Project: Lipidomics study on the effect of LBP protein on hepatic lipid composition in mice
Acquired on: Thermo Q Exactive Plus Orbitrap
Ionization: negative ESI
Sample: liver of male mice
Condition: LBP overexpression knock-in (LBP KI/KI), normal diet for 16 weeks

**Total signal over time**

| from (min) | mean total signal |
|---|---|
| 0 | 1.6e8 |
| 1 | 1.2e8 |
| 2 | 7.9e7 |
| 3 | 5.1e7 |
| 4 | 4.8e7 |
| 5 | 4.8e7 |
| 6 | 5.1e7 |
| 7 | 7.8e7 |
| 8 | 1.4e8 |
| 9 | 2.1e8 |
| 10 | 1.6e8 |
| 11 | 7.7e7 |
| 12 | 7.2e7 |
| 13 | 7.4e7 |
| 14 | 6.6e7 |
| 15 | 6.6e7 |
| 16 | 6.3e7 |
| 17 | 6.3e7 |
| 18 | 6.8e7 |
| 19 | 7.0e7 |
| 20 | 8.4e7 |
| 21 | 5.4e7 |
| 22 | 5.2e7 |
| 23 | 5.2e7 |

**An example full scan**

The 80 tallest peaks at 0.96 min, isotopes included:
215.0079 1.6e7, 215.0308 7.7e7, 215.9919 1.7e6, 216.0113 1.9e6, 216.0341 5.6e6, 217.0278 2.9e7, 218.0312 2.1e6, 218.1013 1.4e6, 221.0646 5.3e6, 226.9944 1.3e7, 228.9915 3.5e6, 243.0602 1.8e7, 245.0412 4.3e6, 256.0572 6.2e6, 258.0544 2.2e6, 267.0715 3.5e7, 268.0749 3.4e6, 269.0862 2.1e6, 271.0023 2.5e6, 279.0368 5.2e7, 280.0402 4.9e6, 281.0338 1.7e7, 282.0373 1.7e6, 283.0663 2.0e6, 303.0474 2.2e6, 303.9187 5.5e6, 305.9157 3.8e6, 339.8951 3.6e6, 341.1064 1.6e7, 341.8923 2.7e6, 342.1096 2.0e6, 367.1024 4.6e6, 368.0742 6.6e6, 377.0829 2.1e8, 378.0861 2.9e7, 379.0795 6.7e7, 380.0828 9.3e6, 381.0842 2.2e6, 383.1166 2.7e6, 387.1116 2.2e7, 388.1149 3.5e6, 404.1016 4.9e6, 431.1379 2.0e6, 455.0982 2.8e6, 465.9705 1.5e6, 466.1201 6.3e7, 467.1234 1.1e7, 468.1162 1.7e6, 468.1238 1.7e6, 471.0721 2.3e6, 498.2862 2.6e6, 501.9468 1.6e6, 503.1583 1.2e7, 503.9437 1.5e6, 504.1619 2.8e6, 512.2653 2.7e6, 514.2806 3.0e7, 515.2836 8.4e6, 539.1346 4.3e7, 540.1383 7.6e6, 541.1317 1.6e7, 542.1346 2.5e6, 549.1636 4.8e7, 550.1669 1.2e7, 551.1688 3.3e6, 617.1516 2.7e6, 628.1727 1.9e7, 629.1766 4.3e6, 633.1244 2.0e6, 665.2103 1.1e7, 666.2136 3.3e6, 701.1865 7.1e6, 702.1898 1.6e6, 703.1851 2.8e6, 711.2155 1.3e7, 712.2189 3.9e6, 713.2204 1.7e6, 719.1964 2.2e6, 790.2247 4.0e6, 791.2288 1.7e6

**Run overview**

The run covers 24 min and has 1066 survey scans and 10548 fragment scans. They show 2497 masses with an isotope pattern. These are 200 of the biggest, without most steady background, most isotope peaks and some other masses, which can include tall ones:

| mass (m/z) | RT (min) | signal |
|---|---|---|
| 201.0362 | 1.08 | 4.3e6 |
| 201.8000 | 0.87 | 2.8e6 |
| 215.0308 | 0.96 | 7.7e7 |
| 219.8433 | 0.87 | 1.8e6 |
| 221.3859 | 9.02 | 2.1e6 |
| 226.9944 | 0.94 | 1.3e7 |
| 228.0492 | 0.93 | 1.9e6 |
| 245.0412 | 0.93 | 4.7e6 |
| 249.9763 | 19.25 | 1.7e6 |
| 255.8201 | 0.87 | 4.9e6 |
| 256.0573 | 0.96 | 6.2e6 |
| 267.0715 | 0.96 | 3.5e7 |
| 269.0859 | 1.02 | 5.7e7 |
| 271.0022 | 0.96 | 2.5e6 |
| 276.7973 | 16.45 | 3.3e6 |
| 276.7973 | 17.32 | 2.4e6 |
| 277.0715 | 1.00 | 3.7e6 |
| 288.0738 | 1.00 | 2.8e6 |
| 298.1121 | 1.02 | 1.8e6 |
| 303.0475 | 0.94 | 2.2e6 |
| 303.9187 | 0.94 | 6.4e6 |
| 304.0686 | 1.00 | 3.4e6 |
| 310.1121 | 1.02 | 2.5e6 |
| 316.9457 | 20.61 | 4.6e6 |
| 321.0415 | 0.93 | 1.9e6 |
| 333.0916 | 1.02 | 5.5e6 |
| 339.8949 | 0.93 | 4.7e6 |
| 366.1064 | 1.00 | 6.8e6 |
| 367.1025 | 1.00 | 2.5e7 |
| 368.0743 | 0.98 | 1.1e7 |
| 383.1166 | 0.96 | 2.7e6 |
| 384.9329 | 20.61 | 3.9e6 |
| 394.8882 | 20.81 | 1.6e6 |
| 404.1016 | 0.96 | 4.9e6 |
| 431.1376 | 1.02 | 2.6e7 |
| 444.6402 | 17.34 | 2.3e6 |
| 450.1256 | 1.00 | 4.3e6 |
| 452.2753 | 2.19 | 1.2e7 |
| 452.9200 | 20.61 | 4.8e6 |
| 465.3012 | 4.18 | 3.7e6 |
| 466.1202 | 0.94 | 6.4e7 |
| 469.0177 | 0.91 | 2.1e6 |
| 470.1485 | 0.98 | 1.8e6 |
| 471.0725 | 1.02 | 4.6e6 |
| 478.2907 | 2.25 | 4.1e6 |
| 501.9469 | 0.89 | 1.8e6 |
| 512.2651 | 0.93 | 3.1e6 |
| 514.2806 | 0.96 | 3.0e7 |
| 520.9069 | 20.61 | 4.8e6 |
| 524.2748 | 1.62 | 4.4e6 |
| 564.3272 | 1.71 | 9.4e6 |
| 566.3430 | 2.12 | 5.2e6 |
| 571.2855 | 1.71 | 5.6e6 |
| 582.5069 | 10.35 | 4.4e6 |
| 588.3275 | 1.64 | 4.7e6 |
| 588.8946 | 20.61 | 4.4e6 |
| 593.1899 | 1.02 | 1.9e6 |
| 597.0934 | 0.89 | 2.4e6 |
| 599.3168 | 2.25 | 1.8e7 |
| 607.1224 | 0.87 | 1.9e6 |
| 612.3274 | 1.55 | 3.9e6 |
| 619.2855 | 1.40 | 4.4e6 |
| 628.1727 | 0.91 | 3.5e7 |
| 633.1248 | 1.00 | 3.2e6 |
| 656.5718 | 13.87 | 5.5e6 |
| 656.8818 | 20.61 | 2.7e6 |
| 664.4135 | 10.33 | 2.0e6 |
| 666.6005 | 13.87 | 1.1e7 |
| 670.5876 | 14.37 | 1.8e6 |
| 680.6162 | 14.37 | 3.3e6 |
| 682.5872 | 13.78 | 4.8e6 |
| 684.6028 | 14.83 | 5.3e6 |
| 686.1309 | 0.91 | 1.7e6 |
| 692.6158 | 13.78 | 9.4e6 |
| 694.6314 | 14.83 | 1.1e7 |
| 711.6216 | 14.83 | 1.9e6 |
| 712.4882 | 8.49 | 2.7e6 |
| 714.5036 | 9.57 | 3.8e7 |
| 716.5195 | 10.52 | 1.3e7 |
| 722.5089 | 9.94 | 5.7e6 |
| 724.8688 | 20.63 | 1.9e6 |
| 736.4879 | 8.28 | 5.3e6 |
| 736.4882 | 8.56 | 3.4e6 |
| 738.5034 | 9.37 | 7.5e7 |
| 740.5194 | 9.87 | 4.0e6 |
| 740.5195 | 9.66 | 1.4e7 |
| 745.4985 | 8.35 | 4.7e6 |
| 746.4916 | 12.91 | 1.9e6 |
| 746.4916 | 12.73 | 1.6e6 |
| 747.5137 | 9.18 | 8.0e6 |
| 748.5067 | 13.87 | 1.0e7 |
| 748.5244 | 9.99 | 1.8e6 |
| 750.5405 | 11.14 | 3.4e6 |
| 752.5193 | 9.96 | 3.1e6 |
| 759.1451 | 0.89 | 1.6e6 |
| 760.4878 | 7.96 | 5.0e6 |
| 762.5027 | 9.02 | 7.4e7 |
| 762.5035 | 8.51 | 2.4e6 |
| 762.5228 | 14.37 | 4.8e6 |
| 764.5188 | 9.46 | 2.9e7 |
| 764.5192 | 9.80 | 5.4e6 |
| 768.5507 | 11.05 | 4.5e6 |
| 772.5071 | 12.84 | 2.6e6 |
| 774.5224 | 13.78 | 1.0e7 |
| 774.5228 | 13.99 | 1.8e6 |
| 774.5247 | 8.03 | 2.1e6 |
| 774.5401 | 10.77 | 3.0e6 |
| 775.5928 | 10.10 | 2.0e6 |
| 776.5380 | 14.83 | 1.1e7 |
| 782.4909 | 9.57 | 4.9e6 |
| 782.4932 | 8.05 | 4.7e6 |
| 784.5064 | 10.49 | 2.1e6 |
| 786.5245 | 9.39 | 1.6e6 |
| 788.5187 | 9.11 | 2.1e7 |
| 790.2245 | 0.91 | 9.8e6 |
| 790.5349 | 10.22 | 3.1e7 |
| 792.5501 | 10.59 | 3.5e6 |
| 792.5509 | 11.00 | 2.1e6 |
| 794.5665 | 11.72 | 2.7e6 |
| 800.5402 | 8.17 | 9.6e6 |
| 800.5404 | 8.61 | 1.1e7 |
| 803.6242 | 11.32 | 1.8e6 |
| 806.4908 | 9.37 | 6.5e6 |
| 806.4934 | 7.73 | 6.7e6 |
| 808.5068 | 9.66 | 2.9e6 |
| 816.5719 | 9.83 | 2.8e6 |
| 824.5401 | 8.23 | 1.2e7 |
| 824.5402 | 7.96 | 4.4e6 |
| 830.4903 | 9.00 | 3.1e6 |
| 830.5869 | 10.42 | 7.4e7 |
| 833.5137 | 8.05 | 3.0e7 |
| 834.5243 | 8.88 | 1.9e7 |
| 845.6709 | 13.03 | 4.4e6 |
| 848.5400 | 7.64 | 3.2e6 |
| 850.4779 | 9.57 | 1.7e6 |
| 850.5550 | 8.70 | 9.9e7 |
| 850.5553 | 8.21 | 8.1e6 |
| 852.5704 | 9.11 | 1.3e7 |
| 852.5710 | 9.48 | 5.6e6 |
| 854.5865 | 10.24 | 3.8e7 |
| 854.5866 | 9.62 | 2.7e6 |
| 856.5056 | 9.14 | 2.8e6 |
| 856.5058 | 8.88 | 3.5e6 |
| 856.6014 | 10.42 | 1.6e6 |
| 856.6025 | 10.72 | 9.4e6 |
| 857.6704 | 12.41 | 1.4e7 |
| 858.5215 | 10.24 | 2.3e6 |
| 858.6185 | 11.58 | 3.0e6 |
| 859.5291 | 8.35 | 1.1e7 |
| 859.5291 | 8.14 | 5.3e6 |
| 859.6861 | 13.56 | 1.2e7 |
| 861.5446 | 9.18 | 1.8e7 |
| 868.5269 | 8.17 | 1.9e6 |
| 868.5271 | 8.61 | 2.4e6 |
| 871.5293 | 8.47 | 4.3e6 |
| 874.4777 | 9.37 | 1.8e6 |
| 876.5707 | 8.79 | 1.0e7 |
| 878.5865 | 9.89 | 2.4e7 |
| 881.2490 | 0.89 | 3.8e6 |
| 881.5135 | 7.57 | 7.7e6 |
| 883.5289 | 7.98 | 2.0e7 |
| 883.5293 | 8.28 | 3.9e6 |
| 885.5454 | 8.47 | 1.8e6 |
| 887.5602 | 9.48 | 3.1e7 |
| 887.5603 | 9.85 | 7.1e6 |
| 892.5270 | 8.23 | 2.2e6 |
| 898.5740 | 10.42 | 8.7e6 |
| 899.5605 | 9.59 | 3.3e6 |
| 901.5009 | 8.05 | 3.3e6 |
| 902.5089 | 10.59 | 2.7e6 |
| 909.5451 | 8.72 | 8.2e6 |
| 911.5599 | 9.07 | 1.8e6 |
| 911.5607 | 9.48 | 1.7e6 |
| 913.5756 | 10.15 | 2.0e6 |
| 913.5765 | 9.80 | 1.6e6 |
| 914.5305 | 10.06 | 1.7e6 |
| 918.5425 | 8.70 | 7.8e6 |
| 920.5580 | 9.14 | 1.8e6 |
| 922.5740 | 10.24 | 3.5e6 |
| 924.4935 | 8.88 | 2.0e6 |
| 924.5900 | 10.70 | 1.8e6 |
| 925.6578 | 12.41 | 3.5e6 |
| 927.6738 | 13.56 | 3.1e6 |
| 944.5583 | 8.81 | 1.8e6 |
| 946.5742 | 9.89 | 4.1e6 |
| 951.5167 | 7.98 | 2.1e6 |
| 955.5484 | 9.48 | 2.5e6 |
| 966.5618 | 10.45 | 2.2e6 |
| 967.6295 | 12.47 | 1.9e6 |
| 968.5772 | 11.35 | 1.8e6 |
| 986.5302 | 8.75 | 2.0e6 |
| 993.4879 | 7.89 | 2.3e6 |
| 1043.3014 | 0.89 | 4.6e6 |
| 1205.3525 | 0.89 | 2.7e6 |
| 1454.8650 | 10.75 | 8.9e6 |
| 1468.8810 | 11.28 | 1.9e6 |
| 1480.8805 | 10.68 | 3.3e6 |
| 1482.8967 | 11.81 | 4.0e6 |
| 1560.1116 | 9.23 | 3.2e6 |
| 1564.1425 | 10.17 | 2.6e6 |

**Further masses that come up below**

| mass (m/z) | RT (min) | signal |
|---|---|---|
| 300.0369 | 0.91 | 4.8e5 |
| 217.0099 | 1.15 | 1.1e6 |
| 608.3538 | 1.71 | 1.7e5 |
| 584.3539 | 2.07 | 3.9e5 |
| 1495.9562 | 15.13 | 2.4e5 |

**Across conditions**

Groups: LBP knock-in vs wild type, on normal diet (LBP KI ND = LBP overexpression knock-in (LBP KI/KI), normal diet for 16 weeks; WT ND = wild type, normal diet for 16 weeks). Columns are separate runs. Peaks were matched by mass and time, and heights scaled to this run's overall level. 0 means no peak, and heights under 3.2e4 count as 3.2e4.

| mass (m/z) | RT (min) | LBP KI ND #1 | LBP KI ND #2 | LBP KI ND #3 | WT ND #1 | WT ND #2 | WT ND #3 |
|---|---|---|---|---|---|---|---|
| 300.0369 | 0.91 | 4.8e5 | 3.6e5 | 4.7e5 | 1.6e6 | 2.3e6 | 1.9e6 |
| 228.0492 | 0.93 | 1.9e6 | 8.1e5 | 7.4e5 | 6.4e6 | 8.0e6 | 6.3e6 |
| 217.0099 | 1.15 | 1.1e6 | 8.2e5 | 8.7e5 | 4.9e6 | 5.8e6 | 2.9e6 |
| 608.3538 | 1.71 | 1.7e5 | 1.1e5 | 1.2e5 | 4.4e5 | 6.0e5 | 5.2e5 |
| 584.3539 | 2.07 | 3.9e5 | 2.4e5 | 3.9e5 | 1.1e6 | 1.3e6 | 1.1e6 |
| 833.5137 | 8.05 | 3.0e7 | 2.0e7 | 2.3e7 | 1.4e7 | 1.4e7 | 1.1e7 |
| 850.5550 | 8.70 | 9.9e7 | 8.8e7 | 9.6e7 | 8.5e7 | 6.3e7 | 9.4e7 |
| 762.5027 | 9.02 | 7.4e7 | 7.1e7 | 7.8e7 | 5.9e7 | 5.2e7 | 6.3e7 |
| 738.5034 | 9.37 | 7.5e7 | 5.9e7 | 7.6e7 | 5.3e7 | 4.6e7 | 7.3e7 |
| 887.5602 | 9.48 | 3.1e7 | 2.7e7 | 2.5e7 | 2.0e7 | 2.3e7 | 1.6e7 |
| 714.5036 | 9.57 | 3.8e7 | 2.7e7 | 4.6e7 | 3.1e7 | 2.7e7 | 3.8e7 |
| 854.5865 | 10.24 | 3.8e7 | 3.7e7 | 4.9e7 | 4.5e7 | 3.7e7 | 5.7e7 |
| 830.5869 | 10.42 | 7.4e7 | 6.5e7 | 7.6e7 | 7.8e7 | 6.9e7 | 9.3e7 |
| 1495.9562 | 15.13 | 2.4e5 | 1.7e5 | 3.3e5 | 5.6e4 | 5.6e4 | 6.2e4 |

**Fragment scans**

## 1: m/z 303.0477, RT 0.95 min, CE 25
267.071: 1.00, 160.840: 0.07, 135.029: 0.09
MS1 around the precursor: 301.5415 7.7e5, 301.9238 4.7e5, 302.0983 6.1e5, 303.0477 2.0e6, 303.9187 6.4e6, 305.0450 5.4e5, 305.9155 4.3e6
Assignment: Likely Inosine, O=c1nc[nH]c2c1ncn2C1OC(CO)C(O)C1O (C10H12N4O5, [M+Cl]-).
Fragment ions:
267.071 C10H11N4O5- (HCl lost)
Candidates for C10H12N4O5 [M+Cl]-, with the chance of each:
Inosine, O=c1nc[nH]c2c1ncn2C1OC(CO)C(O)C1O 0.74
Allopurinol riboside, OCC1OC(n2ncc3c(O)ncnc32)C(O)C1O 0.12
none of these 0.14

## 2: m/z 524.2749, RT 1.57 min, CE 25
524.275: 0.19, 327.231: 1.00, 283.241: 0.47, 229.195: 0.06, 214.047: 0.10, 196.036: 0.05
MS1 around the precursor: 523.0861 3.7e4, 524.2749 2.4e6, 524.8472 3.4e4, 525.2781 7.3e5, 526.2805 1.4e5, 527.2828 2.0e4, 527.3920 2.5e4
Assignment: Lipid: LPE 22:6 (C27H44NO7P, [M-H]-). The chain is known only by its carbons and double bonds.
Fragment ions:
196.036 C5H11NO5P-
214.047 C5H13NO6P-
229.195 C17H25-
283.241 C21H31-
327.231 C22H31O2- (C5H12NO5P lost)
524.275 C27H43NO7P- precursor

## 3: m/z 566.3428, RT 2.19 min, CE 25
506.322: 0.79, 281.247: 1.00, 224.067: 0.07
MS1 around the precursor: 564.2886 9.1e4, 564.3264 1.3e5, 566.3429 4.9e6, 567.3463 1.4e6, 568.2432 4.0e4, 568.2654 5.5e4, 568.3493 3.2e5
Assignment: lysophosphatidylcholine; LPC 18:1; C26H52NO7P; [M+HCOO]-.
Fragment ions:
224.067 C7H15NO5P-
281.247 C18H33O2-
506.322 C25H49NO7P- (C2H4O2 lost)

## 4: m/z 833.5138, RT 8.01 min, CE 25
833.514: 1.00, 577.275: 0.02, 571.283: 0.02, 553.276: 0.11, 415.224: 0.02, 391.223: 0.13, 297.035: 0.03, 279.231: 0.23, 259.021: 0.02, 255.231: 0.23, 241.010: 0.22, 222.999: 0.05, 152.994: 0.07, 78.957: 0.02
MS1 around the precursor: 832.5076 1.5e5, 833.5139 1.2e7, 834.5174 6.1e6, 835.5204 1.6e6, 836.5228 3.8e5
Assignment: [M-H]- of PI 16:0_18:2, C43H79O13P (rule-based lipid annotation).
Fragment ions:
152.994 C3H6O5P-
222.999 C6H8O7P-
241.010 C6H10O8P-
255.231 C16H31O2-
259.021 C6H12O9P-
279.231 C18H31O2-
297.035 C9H14O9P-
391.223 C19H36O6P-
415.224 C28H31O3-
553.276 C25H46O11P-
571.283 C25H48O12P-
577.275 C27H46O11P-
833.514 C43H78O13P- precursor

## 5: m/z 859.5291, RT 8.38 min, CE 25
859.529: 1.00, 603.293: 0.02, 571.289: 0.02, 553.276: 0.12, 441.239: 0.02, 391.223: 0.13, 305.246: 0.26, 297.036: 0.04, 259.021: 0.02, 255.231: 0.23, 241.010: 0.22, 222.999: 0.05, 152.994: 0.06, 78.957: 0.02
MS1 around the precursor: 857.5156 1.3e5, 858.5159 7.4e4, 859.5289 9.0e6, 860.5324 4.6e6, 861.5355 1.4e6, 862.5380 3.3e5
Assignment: PI 16:0_20:3, C45H81O13P, [M-H]-; phosphatidylinositol by its class-specific fragments.
Fragment ions:
152.994 C3H6O5P-
222.999 C6H8O7P-
241.010 C6H10O8P-
255.231 C16H31O2-
259.021 C6H12O9P-
297.036 C9H14O9P-
305.246 C20H33O2-
391.223 C19H36O6P-
441.239 C30H33O3-
859.529 C45H80O13P- precursor

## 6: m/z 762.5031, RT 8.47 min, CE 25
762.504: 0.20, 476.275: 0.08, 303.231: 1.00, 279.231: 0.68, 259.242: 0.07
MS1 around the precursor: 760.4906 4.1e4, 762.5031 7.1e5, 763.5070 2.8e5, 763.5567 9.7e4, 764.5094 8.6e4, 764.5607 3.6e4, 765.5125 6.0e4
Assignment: Lipid: PE 18:2_20:4 (C43H74NO8P, [M-H]-). Chain lengths come from the fragments; sn-positions and double-bond positions are open.
Fragment ions:
259.242 C19H31-
279.231 C18H31O2-
303.231 C20H31O2-
476.275 C23H43NO7P-
762.504 C43H73NO8P- precursor

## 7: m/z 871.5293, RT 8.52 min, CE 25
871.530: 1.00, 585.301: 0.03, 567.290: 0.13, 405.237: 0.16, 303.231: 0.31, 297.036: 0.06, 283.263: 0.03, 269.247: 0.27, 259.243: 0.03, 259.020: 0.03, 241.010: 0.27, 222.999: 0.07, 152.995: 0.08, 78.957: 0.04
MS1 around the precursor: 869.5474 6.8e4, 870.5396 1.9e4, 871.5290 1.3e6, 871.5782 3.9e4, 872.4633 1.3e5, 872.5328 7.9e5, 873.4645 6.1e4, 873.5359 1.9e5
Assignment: [M-H]- of PI 17:0_20:4, C46H81O13P (rule-based lipid annotation).
Fragment ions:
152.995 C3H6O5P-
222.999 C6H8O7P-
241.010 C6H10O8P-
259.020 C6H12O9P-
269.247 C17H33O2-
283.263 C18H35O2-
297.036 C9H14O9P-
303.231 C20H31O2-
405.237 C20H38O6P-
567.290 C26H48O11P-
585.301 C26H50O12P-
871.530 C46H80O13P- precursor

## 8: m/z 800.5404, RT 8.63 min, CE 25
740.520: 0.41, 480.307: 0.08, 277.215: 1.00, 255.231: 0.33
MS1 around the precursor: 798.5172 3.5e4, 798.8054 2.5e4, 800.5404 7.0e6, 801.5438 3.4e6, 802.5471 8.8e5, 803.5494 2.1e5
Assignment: Fragments are those of a phosphatidylcholine. Mass fits PC 16:0_18:3, C42H78NO8P, as [M+HCOO]-.
Fragment ions:
255.231 C16H31O2-
277.215 C18H29O2-
480.307 C23H47NO7P-
740.520 C41H75NO8P- (C2H4O2 lost)

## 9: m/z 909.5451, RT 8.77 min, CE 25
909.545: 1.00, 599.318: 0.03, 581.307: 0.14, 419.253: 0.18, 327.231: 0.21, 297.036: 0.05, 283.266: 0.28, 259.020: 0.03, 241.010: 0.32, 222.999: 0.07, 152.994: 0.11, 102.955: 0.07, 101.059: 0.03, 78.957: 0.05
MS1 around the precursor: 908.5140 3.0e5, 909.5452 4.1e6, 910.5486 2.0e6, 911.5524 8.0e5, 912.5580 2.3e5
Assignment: PI 40:6, C49H83O13P, [M-H]- (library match). Sum composition; the individual chains are not resolved.
Fragment ions:
152.994 C3H6O5P-
222.999 C6H8O7P-
241.010 C6H10O8P-
259.020 C6H12O9P-
297.036 C9H14O9P-
327.231 C22H31O2-
419.253 C21H40O6P-
581.307 C27H50O11P-
909.545 C49H82O13P- precursor

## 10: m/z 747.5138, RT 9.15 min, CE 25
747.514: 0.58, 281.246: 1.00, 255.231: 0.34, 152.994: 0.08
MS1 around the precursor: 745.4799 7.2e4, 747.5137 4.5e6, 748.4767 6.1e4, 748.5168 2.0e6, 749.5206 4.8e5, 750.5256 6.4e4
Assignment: [M-H]- of PG 16:0_18:1, C40H77O10P (rule-based lipid annotation).
Fragment ions:
152.994 C3H6O5P-
255.231 C16H31O2-
281.246 C18H33O2-
747.514 C40H76O10P- precursor

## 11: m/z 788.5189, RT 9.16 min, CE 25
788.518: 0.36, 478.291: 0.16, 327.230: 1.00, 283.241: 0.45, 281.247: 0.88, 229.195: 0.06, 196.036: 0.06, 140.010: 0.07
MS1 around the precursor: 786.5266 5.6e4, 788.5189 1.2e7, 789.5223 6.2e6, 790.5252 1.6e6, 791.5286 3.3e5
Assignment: [M-H]- of PE 18:1_22:6, C45H76NO8P (rule-based lipid annotation).
Fragment ions:
196.036 C5H11NO5P-
229.195 C17H25-
281.247 C18H33O2-
283.241 C21H31-
327.230 C22H31O2-
478.291 C23H45NO7P-
788.518 C45H75NO8P- precursor

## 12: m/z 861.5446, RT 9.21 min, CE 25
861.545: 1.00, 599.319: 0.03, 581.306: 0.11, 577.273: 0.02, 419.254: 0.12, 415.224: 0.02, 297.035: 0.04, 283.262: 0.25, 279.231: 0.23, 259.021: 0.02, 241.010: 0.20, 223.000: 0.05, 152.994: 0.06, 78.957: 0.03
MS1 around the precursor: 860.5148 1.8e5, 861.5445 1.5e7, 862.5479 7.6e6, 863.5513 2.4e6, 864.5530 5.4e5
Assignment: PI 18:0_18:2, C45H83O13P, [M-H]-; phosphatidylinositol by its class-specific fragments. Double-bond positions are not determined.
Fragment ions:
152.994 C3H6O5P-
223.000 C6H8O7P-
241.010 C6H10O8P-
279.231 C18H31O2-
283.262 C18H35O2-
419.254 C21H40O6P-
577.273 C27H46O11P-
581.306 C27H50O11P-
861.545 C45H82O13P- precursor

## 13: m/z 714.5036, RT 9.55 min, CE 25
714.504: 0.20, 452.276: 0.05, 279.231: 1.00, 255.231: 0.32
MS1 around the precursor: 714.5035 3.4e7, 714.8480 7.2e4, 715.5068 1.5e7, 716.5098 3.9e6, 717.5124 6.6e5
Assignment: [M-H]- of PE 16:0_18:2, C39H74NO8P (rule-based lipid annotation).
Fragment ions:
255.231 C16H31O2-
279.231 C18H31O2-
452.276 C21H43NO7P-
714.504 C39H73NO8P- precursor

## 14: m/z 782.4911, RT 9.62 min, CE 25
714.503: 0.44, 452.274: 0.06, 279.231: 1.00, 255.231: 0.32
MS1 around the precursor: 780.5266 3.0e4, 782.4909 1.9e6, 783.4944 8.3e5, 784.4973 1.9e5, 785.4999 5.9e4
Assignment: Elutes with scan 13, and together they fit one molecule, C39H74NO8P, as [M-H]- there and [M-H+HCOONa]- here. Probably PE 34:2, C39H74NO8P, as [M-H+HCOONa]-. Another ion of the same compound would help confirm this.
Fragment ions:
255.231 C16H31O2-
279.231 C18H31O2-
452.274 C21H43NO7P-
714.503 C39H73NO8P- (CHNaO2 lost)

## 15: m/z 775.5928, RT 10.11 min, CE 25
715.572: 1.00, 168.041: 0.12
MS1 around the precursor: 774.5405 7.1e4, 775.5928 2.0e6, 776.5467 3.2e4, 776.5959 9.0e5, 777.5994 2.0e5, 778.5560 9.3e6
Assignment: [M+HCOO]- of SM 36:1;O2, C41H83N2O6P.
Fragment ions:
168.041 C4H11NO4P-
715.572 C40H80N2O6P- (C2H4O2 lost)

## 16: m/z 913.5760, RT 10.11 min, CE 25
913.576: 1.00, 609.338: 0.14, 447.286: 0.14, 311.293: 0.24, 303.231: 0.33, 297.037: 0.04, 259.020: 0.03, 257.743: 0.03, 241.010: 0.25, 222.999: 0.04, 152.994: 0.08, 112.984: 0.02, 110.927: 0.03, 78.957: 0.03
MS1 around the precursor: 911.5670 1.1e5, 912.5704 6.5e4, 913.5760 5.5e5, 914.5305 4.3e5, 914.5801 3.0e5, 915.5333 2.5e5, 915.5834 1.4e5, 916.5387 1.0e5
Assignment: Level 3: PI 20:0_20:4 | C49H87O13P | [M-H]-. Double-bond positions are not determined.
Fragment ions:
152.994 C3H6O5P-
222.999 C6H8O7P-
241.010 C6H10O8P-
259.020 C6H12O9P-
297.037 C9H14O9P-
303.231 C20H31O2-
311.293 C20H39O2-
447.286 C30H39O3-
609.338 C29H54O11P-
913.576 C49H86O13P- precursor

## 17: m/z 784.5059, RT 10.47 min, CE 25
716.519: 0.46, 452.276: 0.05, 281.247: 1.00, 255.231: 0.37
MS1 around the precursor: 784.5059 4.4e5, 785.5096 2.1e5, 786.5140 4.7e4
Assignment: Tentatively the lipid PE 34:1 (C39H76NO8P, [M-H+HCOONa]-). Another ion of the same compound would help confirm this.
Fragment ions:
255.231 C16H31O2-
281.247 C18H33O2-
452.276 C21H43NO7P-
716.519 C39H75NO8P- (CHNaO2 lost)

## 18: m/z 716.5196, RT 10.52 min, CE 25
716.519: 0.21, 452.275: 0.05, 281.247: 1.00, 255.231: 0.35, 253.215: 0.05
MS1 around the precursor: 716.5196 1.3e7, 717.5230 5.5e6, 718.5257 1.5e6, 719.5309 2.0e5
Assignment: Comes out with scan 17, and the two masses fit one molecule, C39H76NO8P, as [M-H+HCOONa]- there and [M-H]- here. Level 3: PE 16:0_18:1 | C39H76NO8P | [M-H]-. Double-bond positions are not determined.
Fragment ions:
253.215 C16H29O2-
255.231 C16H31O2-
281.247 C18H33O2-
452.275 C21H43NO7P-
716.519 C39H75NO8P- precursor

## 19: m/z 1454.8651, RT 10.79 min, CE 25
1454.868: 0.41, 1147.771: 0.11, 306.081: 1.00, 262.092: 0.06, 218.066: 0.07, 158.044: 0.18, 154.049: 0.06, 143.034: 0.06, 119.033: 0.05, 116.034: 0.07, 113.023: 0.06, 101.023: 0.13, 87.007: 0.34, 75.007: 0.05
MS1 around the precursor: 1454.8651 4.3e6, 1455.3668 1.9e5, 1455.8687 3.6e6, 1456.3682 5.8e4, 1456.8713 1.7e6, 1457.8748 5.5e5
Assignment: Tentatively CCCCCCCCCCCCCC=CC(O)C(COC1OC(CO)C(OC2OC(CO)C(OC3OC(CO)C(O)C(O)C3NC(C)=O)C(OC3(C(=O)O)CC(O)C(NC(=O)CO)C(C(O)C(O)CO)O3)C2O)C(O)C1O)NC(=O)CCCCCCCCCCCCCCCCCCCCC or a related isomer (C71H129N3O27, [M-H]-). Likely class: Sphingolipids.
Fragment ions:
101.023 C4H5O3-
113.023 C5H5O3-
116.034 C4H6NO3-
119.033 C4H7O4-
143.034 C6H7O4-
154.049 C7H8NO3-
158.044 C6H8NO4-
218.066 C8H12NO6-
262.092 C10H16NO7-
306.081 C11H16NO9-
1454.868 C71H128N3O27- precursor
Candidates for C71H129N3O27 [M-H]-, with the chance of each:
CCCCCCCCCCCCCC=CC(O)C(COC1OC(CO)C(OC2OC(CO)C(OC3OC(CO)C(O)C(O)C3NC(C)=O)C(OC3(C(=O)O)CC(O)C(NC(=O)CO)C(C(O)C(O)CO)O3)C2O)C(O)C1O)NC(=O)CCCCCCCCCCCCCCCCCCCCC 0.16
none of these 0.84

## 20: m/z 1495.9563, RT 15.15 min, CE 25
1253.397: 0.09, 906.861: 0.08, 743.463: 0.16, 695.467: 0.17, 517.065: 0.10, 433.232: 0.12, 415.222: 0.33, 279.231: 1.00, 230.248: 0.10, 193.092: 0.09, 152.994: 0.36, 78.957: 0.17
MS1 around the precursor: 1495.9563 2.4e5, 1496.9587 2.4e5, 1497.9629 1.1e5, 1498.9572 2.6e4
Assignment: C85H141O17P2-; most likely C85H142O17P2 as [M-H]-. No structure assigned.
Fragment ions:
152.994 C3H6O5P-
279.231 C18H31O2-
415.222 C21H36O6P-
433.232 C21H38O7P-
517.065 C27H18O9P-

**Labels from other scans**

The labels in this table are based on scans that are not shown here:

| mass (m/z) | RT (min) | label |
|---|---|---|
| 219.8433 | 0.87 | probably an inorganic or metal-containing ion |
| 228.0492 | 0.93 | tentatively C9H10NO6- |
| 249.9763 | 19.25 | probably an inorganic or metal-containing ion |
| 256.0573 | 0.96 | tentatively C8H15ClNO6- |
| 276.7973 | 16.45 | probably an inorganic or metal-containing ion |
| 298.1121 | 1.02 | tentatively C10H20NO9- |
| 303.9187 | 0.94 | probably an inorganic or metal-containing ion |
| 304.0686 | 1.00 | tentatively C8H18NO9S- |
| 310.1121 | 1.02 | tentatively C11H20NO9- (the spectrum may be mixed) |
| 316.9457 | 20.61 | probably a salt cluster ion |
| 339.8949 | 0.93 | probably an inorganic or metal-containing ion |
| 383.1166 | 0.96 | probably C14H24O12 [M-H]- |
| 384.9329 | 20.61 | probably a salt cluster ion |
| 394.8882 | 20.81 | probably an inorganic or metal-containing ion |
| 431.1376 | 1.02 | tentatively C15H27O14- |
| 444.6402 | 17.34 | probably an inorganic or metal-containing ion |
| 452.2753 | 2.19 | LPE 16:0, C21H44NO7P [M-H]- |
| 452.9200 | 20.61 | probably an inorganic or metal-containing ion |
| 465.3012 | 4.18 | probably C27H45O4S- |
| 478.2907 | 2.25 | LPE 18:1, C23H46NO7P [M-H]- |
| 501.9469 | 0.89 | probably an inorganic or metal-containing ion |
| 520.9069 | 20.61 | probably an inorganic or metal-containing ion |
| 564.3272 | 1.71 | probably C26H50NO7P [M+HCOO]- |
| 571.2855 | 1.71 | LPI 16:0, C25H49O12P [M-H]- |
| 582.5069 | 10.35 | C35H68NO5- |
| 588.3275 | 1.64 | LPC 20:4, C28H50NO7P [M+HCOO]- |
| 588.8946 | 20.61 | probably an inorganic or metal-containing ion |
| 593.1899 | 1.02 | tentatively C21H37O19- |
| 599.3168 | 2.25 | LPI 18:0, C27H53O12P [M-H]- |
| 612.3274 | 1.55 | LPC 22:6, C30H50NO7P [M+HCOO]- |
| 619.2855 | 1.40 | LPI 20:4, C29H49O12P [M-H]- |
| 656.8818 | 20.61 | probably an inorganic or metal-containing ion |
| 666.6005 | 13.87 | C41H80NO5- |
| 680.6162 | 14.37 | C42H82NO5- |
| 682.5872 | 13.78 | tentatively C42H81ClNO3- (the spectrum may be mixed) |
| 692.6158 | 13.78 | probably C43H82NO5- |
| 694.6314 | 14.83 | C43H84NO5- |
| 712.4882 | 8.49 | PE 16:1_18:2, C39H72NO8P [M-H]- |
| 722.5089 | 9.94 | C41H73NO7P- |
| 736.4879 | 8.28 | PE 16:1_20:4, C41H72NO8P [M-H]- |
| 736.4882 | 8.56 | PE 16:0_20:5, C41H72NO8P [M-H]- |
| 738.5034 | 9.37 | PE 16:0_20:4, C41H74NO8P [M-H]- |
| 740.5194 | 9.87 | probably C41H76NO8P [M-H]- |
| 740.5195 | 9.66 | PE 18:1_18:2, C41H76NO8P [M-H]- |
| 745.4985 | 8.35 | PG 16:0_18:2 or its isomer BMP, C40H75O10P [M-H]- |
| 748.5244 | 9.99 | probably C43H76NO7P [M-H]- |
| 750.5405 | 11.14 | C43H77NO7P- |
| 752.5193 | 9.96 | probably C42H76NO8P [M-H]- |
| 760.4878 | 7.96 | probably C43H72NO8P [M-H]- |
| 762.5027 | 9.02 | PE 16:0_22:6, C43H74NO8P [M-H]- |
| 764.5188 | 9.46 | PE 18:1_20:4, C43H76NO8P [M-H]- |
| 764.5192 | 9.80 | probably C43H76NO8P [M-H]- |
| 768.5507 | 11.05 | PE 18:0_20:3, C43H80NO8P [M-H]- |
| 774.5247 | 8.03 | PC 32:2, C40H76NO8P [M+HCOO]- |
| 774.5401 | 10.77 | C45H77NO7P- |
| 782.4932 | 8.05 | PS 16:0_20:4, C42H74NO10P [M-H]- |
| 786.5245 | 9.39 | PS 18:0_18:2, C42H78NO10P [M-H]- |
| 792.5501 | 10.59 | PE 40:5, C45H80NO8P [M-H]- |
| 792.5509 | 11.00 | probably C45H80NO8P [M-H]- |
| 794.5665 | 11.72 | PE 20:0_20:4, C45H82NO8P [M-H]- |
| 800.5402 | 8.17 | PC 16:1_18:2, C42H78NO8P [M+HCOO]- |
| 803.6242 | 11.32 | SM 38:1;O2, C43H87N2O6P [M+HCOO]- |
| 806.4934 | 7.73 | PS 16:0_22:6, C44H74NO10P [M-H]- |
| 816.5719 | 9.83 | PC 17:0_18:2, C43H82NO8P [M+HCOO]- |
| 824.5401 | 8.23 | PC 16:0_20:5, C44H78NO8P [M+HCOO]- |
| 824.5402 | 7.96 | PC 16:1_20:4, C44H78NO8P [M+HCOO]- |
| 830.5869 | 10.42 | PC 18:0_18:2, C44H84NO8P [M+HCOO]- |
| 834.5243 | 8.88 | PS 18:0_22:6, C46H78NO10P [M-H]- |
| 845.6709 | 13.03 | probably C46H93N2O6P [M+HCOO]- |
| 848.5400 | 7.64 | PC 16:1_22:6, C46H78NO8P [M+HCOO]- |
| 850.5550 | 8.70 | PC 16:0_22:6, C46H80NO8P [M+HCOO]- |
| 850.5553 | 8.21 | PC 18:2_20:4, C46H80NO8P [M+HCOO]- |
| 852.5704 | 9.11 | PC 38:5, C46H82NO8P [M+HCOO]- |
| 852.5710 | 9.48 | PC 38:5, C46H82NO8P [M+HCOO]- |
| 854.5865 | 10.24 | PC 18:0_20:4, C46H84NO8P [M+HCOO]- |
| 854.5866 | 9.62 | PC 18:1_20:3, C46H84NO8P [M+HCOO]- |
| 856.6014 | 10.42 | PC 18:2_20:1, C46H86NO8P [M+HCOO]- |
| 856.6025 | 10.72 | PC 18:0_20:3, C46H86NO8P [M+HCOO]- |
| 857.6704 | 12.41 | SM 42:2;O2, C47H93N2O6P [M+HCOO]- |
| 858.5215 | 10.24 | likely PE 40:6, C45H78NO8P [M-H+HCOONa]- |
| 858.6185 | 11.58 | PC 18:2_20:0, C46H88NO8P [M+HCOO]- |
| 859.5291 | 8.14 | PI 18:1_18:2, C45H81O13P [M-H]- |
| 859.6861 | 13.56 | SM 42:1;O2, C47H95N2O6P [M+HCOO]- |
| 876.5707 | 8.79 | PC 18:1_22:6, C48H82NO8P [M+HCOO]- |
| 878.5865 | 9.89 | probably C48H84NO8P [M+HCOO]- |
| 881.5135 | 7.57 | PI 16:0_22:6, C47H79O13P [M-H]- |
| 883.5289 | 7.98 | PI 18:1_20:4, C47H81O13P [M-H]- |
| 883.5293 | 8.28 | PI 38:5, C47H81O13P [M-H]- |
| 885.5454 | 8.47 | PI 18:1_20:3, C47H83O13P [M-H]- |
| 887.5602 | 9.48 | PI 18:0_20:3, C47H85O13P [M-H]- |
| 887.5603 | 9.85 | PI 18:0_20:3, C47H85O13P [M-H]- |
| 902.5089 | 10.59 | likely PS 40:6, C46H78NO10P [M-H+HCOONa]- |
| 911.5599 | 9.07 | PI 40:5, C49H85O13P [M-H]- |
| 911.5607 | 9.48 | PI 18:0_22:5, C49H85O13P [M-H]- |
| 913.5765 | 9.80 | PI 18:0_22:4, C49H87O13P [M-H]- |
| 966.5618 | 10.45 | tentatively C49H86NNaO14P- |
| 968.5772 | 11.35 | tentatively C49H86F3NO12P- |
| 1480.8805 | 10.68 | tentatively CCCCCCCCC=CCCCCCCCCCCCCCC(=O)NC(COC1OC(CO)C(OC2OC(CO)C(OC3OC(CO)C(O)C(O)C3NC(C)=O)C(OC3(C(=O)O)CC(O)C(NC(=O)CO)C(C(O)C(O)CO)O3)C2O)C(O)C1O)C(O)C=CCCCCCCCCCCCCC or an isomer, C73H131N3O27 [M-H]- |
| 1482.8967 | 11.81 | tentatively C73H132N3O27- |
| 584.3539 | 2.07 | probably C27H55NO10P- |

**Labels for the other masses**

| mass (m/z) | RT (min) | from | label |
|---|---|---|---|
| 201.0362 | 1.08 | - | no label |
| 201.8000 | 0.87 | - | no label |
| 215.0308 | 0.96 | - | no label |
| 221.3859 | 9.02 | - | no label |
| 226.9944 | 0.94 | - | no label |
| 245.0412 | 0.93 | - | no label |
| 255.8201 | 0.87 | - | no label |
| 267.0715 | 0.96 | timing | probably [M-H]- of the molecule that gives 303.0475 (likely Inosine) |
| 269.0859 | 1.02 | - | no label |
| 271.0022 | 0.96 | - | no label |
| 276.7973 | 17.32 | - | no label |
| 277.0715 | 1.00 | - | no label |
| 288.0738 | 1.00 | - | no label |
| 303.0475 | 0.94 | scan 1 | likely Inosine, C10H12N4O5 [M+Cl]- |
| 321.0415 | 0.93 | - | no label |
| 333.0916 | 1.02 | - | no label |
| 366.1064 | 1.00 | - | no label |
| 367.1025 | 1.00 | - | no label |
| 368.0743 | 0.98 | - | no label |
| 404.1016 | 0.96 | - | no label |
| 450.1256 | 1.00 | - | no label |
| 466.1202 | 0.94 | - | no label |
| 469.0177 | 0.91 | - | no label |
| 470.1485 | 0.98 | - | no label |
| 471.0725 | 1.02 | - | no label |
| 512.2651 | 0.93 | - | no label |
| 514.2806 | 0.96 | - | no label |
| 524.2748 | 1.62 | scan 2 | LPE 22:6, C27H44NO7P [M-H]- |
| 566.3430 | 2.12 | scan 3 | LPC 18:1, C26H52NO7P [M+HCOO]- |
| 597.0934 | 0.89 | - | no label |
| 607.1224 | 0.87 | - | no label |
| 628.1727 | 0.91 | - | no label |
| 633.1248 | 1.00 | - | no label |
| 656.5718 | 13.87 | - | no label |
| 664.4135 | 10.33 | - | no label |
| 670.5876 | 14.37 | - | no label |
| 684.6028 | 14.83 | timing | probably [M+Cl]- of the molecule that gives 694.6314 (C42H83NO3) |
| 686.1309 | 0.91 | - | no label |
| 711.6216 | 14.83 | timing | probably [M+NO3]- of the molecule that gives 694.6314 (C42H83NO3) |
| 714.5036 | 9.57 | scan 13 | PE 16:0_18:2, C39H74NO8P [M-H]- |
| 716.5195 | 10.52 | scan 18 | PE 16:0_18:1, C39H76NO8P [M-H]- |
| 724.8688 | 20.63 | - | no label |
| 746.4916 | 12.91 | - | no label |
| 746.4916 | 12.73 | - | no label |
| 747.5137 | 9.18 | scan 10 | PG 16:0_18:1 or its isomer BMP, C40H77O10P [M-H]- |
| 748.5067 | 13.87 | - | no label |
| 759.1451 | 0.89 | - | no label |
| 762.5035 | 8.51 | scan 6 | PE 18:2_20:4, C43H74NO8P [M-H]- |
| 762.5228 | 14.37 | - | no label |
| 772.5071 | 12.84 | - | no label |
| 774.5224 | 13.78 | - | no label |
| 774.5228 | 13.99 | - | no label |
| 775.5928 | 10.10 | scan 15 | SM 36:1;O2, C41H83N2O6P [M+HCOO]- |
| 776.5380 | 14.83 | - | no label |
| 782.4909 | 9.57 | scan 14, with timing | probably [M-H+HCOONa]- of the molecule that gives 714.5036 (PE 16:0_18:2) |
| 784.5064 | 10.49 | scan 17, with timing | probably [M-H+HCOONa]- of the molecule that gives 716.5195 (PE 16:0_18:1) |
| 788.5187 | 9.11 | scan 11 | PE 18:1_22:6, C45H76NO8P [M-H]- |
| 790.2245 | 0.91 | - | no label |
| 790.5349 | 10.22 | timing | probably [M-H]- of the molecule that gives 858.5215 (likely PE 40:6) |
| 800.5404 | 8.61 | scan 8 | PC 16:0_18:3, C42H78NO8P [M+HCOO]- |
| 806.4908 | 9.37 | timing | probably [M-H+HCOONa]- of the molecule that gives 738.5034 (PE 16:0_20:4) |
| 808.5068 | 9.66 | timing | probably [M-H+HCOONa]- of the molecule that gives 740.5195 (PE 18:1_18:2) |
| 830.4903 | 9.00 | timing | probably [M-H+HCOONa]- of the molecule that gives 762.5027 (PE 16:0_22:6) |
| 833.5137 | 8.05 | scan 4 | PI 16:0_18:2, C43H79O13P [M-H]- |
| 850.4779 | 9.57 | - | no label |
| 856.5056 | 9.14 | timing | probably [M-H+HCOONa]- of the molecule that gives 788.5187 (PE 18:1_22:6) |
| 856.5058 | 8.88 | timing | probably [M+Na-2H]- of the molecule that gives 834.5243 (PS 18:0_22:6) |
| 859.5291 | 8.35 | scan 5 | PI 16:0_20:3, C45H81O13P [M-H]- |
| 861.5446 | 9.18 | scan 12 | PI 18:0_18:2, C45H83O13P [M-H]- |
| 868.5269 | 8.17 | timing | probably [M+HCOO+HCOONa]- of the molecule that gives 800.5402 (PC 16:1_18:2) |
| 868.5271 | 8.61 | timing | probably [M+HCOO+HCOONa]- of the molecule that gives 800.5404 (PC 16:0_18:3) |
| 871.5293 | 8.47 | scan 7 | PI 17:0_20:4, C46H81O13P [M-H]- |
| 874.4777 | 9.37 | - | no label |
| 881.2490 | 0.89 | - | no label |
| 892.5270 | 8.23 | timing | probably [M+HCOO+HCOONa]- of the molecule that gives 824.5401 (PC 16:0_20:5) |
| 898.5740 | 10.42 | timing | probably [M+HCOO+HCOONa]- of the molecule that gives 830.5869 (PC 18:0_18:2) |
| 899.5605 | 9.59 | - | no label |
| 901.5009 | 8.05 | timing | probably [M-H+HCOONa]- of the molecule that gives 833.5137 (PI 16:0_18:2) |
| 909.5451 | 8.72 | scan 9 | putatively PI 40:6, C49H83O13P [M-H]- |
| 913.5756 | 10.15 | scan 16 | PI 20:0_20:4, C49H87O13P [M-H]- |
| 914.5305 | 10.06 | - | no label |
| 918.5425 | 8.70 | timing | probably [M+HCOO+HCOONa]- of the molecule that gives 850.5550 (PC 16:0_22:6) |
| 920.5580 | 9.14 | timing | probably [M+HCOO+HCOONa]- of the molecule that gives 852.5704 (PC 38:5) |
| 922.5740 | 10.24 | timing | probably [M+HCOO+HCOONa]- of the molecule that gives 854.5865 (PC 18:0_20:4) |
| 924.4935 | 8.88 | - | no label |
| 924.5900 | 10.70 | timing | probably [M+HCOO+HCOONa]- of the molecule that gives 856.6025 (PC 18:0_20:3) |
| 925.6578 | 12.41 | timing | probably [M+HCOO+HCOONa]- of the molecule that gives 857.6704 (SM 42:2;O2) |
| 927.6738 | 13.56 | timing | probably [M+HCOO+HCOONa]- of the molecule that gives 859.6861 (SM 42:1;O2) |
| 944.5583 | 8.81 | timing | probably [M+HCOO+HCOONa]- of the molecule that gives 876.5707 (PC 18:1_22:6) |
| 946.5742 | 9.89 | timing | probably [M+HCOO+HCOONa]- of the molecule that gives 878.5865 (C48H84NO8P) |
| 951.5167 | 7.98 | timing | probably [M-H+HCOONa]- of the molecule that gives 883.5289 (PI 18:1_20:4) |
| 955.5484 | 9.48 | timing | probably [M-H+HCOONa]- of the molecule that gives 887.5602 (PI 18:0_20:3) |
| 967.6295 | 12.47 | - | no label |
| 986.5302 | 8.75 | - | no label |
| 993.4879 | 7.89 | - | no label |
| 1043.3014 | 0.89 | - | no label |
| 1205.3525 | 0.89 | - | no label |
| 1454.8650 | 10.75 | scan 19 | tentatively CCCCCCCCCCCCCC=CC(O)C(COC1OC(CO)C(OC2OC(CO)C(OC3OC(CO)C(O)C(O)C3NC(C)=O)C(OC3(C(=O)O)CC(O)C(NC(=O)CO)C(C(O)C(O)CO)O3)C2O)C(O)C1O)NC(=O)CCCCCCCCCCCCCCCCCCCCC or an isomer, C71H129N3O27 [M-H]- |
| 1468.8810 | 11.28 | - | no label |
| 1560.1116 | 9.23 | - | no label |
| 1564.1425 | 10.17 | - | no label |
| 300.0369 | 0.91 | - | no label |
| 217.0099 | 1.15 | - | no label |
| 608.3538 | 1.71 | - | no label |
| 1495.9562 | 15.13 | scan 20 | probably C85H142O17P2 [M-H]- |

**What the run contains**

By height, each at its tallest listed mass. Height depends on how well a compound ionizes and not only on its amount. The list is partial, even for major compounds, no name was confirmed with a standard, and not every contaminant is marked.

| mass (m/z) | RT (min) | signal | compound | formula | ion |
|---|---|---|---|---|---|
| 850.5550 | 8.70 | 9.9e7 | PC 16:0_22:6 | C46H80NO8P | [M+HCOO]- |
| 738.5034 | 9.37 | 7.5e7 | PE 16:0_20:4 | C41H74NO8P | [M-H]- |
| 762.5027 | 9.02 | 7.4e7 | PE 16:0_22:6 | C43H74NO8P | [M-H]- |
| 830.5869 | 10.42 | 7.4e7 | PC 18:0_18:2 | C44H84NO8P | [M+HCOO]- |
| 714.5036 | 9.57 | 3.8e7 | PE 16:0_18:2 | C39H74NO8P | [M-H]- |
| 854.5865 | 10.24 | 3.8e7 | PC 18:0_20:4 | C46H84NO8P | [M+HCOO]- |
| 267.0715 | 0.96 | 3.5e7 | likely Inosine | C10H12N4O5 | probably [M-H]- |
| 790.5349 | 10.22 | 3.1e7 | likely PE 40:6 | C45H78NO8P | probably [M-H]- |
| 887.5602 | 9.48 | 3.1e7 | PI 18:0_20:3 | C47H85O13P | [M-H]- |
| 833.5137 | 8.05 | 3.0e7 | PI 16:0_18:2 | C43H79O13P | [M-H]- |
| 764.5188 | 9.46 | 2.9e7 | PE 18:1_20:4 | C43H76NO8P | [M-H]- |
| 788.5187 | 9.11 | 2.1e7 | PE 18:1_22:6 | C45H76NO8P | [M-H]- |
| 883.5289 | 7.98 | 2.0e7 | PI 18:1_20:4 | C47H81O13P | [M-H]- |
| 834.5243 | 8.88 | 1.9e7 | PS 18:0_22:6 | C46H78NO10P | [M-H]- |
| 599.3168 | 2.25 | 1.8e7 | LPI 18:0 | C27H53O12P | [M-H]- |
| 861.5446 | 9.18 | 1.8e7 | PI 18:0_18:2 | C45H83O13P | [M-H]- |
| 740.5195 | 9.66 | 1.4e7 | PE 18:1_18:2 | C41H76NO8P | [M-H]- |
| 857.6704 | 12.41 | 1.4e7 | SM 42:2;O2 | C47H93N2O6P | [M+HCOO]- |
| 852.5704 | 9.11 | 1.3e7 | PC 38:5 | C46H82NO8P | [M+HCOO]- |
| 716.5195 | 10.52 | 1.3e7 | PE 16:0_18:1 | C39H76NO8P | [M-H]- |
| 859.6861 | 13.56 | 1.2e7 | SM 42:1;O2 | C47H95N2O6P | [M+HCOO]- |
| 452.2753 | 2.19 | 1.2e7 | LPE 16:0 | C21H44NO7P | [M-H]- |
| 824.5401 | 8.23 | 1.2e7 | PC 16:0_20:5 | C44H78NO8P | [M+HCOO]- |
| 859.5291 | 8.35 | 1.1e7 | PI 16:0_20:3 | C45H81O13P | [M-H]- |
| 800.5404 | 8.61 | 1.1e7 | PC 16:0_18:3 | C42H78NO8P | [M+HCOO]- |
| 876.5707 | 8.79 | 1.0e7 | PC 18:1_22:6 | C48H82NO8P | [M+HCOO]- |
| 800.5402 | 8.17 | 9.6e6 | PC 16:1_18:2 | C42H78NO8P | [M+HCOO]- |
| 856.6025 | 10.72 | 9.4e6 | PC 18:0_20:3 | C46H86NO8P | [M+HCOO]- |
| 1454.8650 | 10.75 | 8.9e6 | tentatively CCCCCCCCCCCCCC=CC(O)C(COC1OC(CO)C(OC2OC(CO)C(OC3OC(CO)C(O)C(O)C3NC(C)=O)C(OC3(C(=O)O)CC(O)C(NC(=O)CO)C(C(O)C(O)CO)O3)C2O)C(O)C1O)NC(=O)CCCCCCCCCCCCCCCCCCCCC or an isomer | C71H129N3O27 | [M-H]- |
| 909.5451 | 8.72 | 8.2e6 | putatively PI 40:6 | C49H83O13P | [M-H]- |
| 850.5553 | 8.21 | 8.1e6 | PC 18:2_20:4 | C46H80NO8P | [M+HCOO]- |
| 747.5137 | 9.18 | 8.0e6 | PG 16:0_18:1 or its isomer BMP | C40H77O10P | [M-H]- |
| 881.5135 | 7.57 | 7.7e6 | PI 16:0_22:6 | C47H79O13P | [M-H]- |
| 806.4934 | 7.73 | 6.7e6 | PS 16:0_22:6 | C44H74NO10P | [M-H]- |
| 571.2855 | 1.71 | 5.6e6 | LPI 16:0 | C25H49O12P | [M-H]- |
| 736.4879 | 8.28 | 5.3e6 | PE 16:1_20:4 | C41H72NO8P | [M-H]- |
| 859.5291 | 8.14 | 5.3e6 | PI 18:1_18:2 | C45H81O13P | [M-H]- |
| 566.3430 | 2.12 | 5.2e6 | LPC 18:1 | C26H52NO7P | [M+HCOO]- |
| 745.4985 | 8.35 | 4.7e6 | PG 16:0_18:2 or its isomer BMP | C40H75O10P | [M-H]- |
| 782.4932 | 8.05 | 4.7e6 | PS 16:0_20:4 | C42H74NO10P | [M-H]- |
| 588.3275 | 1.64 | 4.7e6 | LPC 20:4 | C28H50NO7P | [M+HCOO]- |
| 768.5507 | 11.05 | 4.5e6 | PE 18:0_20:3 | C43H80NO8P | [M-H]- |
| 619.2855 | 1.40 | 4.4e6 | LPI 20:4 | C29H49O12P | [M-H]- |
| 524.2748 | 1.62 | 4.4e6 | LPE 22:6 | C27H44NO7P | [M-H]- |
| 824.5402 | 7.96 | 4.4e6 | PC 16:1_20:4 | C44H78NO8P | [M+HCOO]- |
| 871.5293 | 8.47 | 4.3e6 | PI 17:0_20:4 | C46H81O13P | [M-H]- |
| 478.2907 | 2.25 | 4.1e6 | LPE 18:1 | C23H46NO7P | [M-H]- |
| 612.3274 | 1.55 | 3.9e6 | LPC 22:6 | C30H50NO7P | [M+HCOO]- |
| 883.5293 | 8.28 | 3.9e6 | PI 38:5 | C47H81O13P | [M-H]- |
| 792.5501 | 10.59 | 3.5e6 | PE 40:5 | C45H80NO8P | [M-H]- |
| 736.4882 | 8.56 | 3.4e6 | PE 16:0_20:5 | C41H72NO8P | [M-H]- |
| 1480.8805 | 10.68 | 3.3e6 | tentatively CCCCCCCCC=CCCCCCCCCCCCCCC(=O)NC(COC1OC(CO)C(OC2OC(CO)C(OC3OC(CO)C(O)C(O)C3NC(C)=O)C(OC3(C(=O)O)CC(O)C(NC(=O)CO)C(C(O)C(O)CO)O3)C2O)C(O)C1O)C(O)C=CCCCCCCCCCCCCC or an isomer | C73H131N3O27 | [M-H]- |
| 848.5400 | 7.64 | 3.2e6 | PC 16:1_22:6 | C46H78NO8P | [M+HCOO]- |
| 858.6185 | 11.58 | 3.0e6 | PC 18:2_20:0 | C46H88NO8P | [M+HCOO]- |
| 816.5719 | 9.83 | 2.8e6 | PC 17:0_18:2 | C43H82NO8P | [M+HCOO]- |
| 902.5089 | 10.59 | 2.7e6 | likely PS 40:6 | C46H78NO10P | [M-H+HCOONa]- |
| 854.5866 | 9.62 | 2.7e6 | PC 18:1_20:3 | C46H84NO8P | [M+HCOO]- |
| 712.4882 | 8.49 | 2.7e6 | PE 16:1_18:2 | C39H72NO8P | [M-H]- |
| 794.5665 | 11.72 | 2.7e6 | PE 20:0_20:4 | C45H82NO8P | [M-H]- |
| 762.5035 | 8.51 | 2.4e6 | PE 18:2_20:4 | C43H74NO8P | [M-H]- |
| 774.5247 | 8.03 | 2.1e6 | PC 32:2 | C40H76NO8P | [M+HCOO]- |
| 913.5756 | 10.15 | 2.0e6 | PI 20:0_20:4 | C49H87O13P | [M-H]- |
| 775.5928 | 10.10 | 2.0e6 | SM 36:1;O2 | C41H83N2O6P | [M+HCOO]- |
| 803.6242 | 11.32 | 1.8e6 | SM 38:1;O2 | C43H87N2O6P | [M+HCOO]- |

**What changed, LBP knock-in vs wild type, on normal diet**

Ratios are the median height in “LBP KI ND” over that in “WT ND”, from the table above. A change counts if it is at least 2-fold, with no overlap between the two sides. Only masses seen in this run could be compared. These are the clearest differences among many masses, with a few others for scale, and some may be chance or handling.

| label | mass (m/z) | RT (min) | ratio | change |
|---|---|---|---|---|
| probably C85H142O17P2 [M-H]- | 1495.9562 | 15.13 | 4.3 | higher in LBP KI ND |
| PI 16:0_18:2, C43H79O13P [M-H]- | 833.5137 | 8.05 | 1.6 | no clear change |
| PE 16:0_20:4, C41H74NO8P [M-H]- | 738.5034 | 9.37 | 1.4 | no clear change |
| PI 18:0_20:3, C47H85O13P [M-H]- | 887.5602 | 9.48 | 1.4 | no clear change |
| PE 16:0_22:6, C43H74NO8P [M-H]- | 762.5027 | 9.02 | 1.3 | no clear change |
| PE 16:0_18:2, C39H74NO8P [M-H]- | 714.5036 | 9.57 | 1.2 | no clear change |
| PC 16:0_22:6, C46H80NO8P [M+HCOO]- | 850.5550 | 8.70 | 1.1 | no clear change |
| PC 18:0_18:2, C44H84NO8P [M+HCOO]- | 830.5869 | 10.42 | 0.95 | no clear change |
| PC 18:0_20:4, C46H84NO8P [M+HCOO]- | 854.5865 | 10.24 | 0.84 | no clear change |
| probably C27H55NO10P- | 584.3539 | 2.07 | 0.35 | lower in LBP KI ND |
| no label | 300.0369 | 0.91 | 0.247 | lower in LBP KI ND |
| no label | 608.3538 | 1.71 | 0.23 | lower in LBP KI ND |
| no label | 217.0099 | 1.15 | 0.18 | lower in LBP KI ND |
| tentatively C9H10NO6- | 228.0492 | 0.93 | 0.13 | lower in LBP KI ND |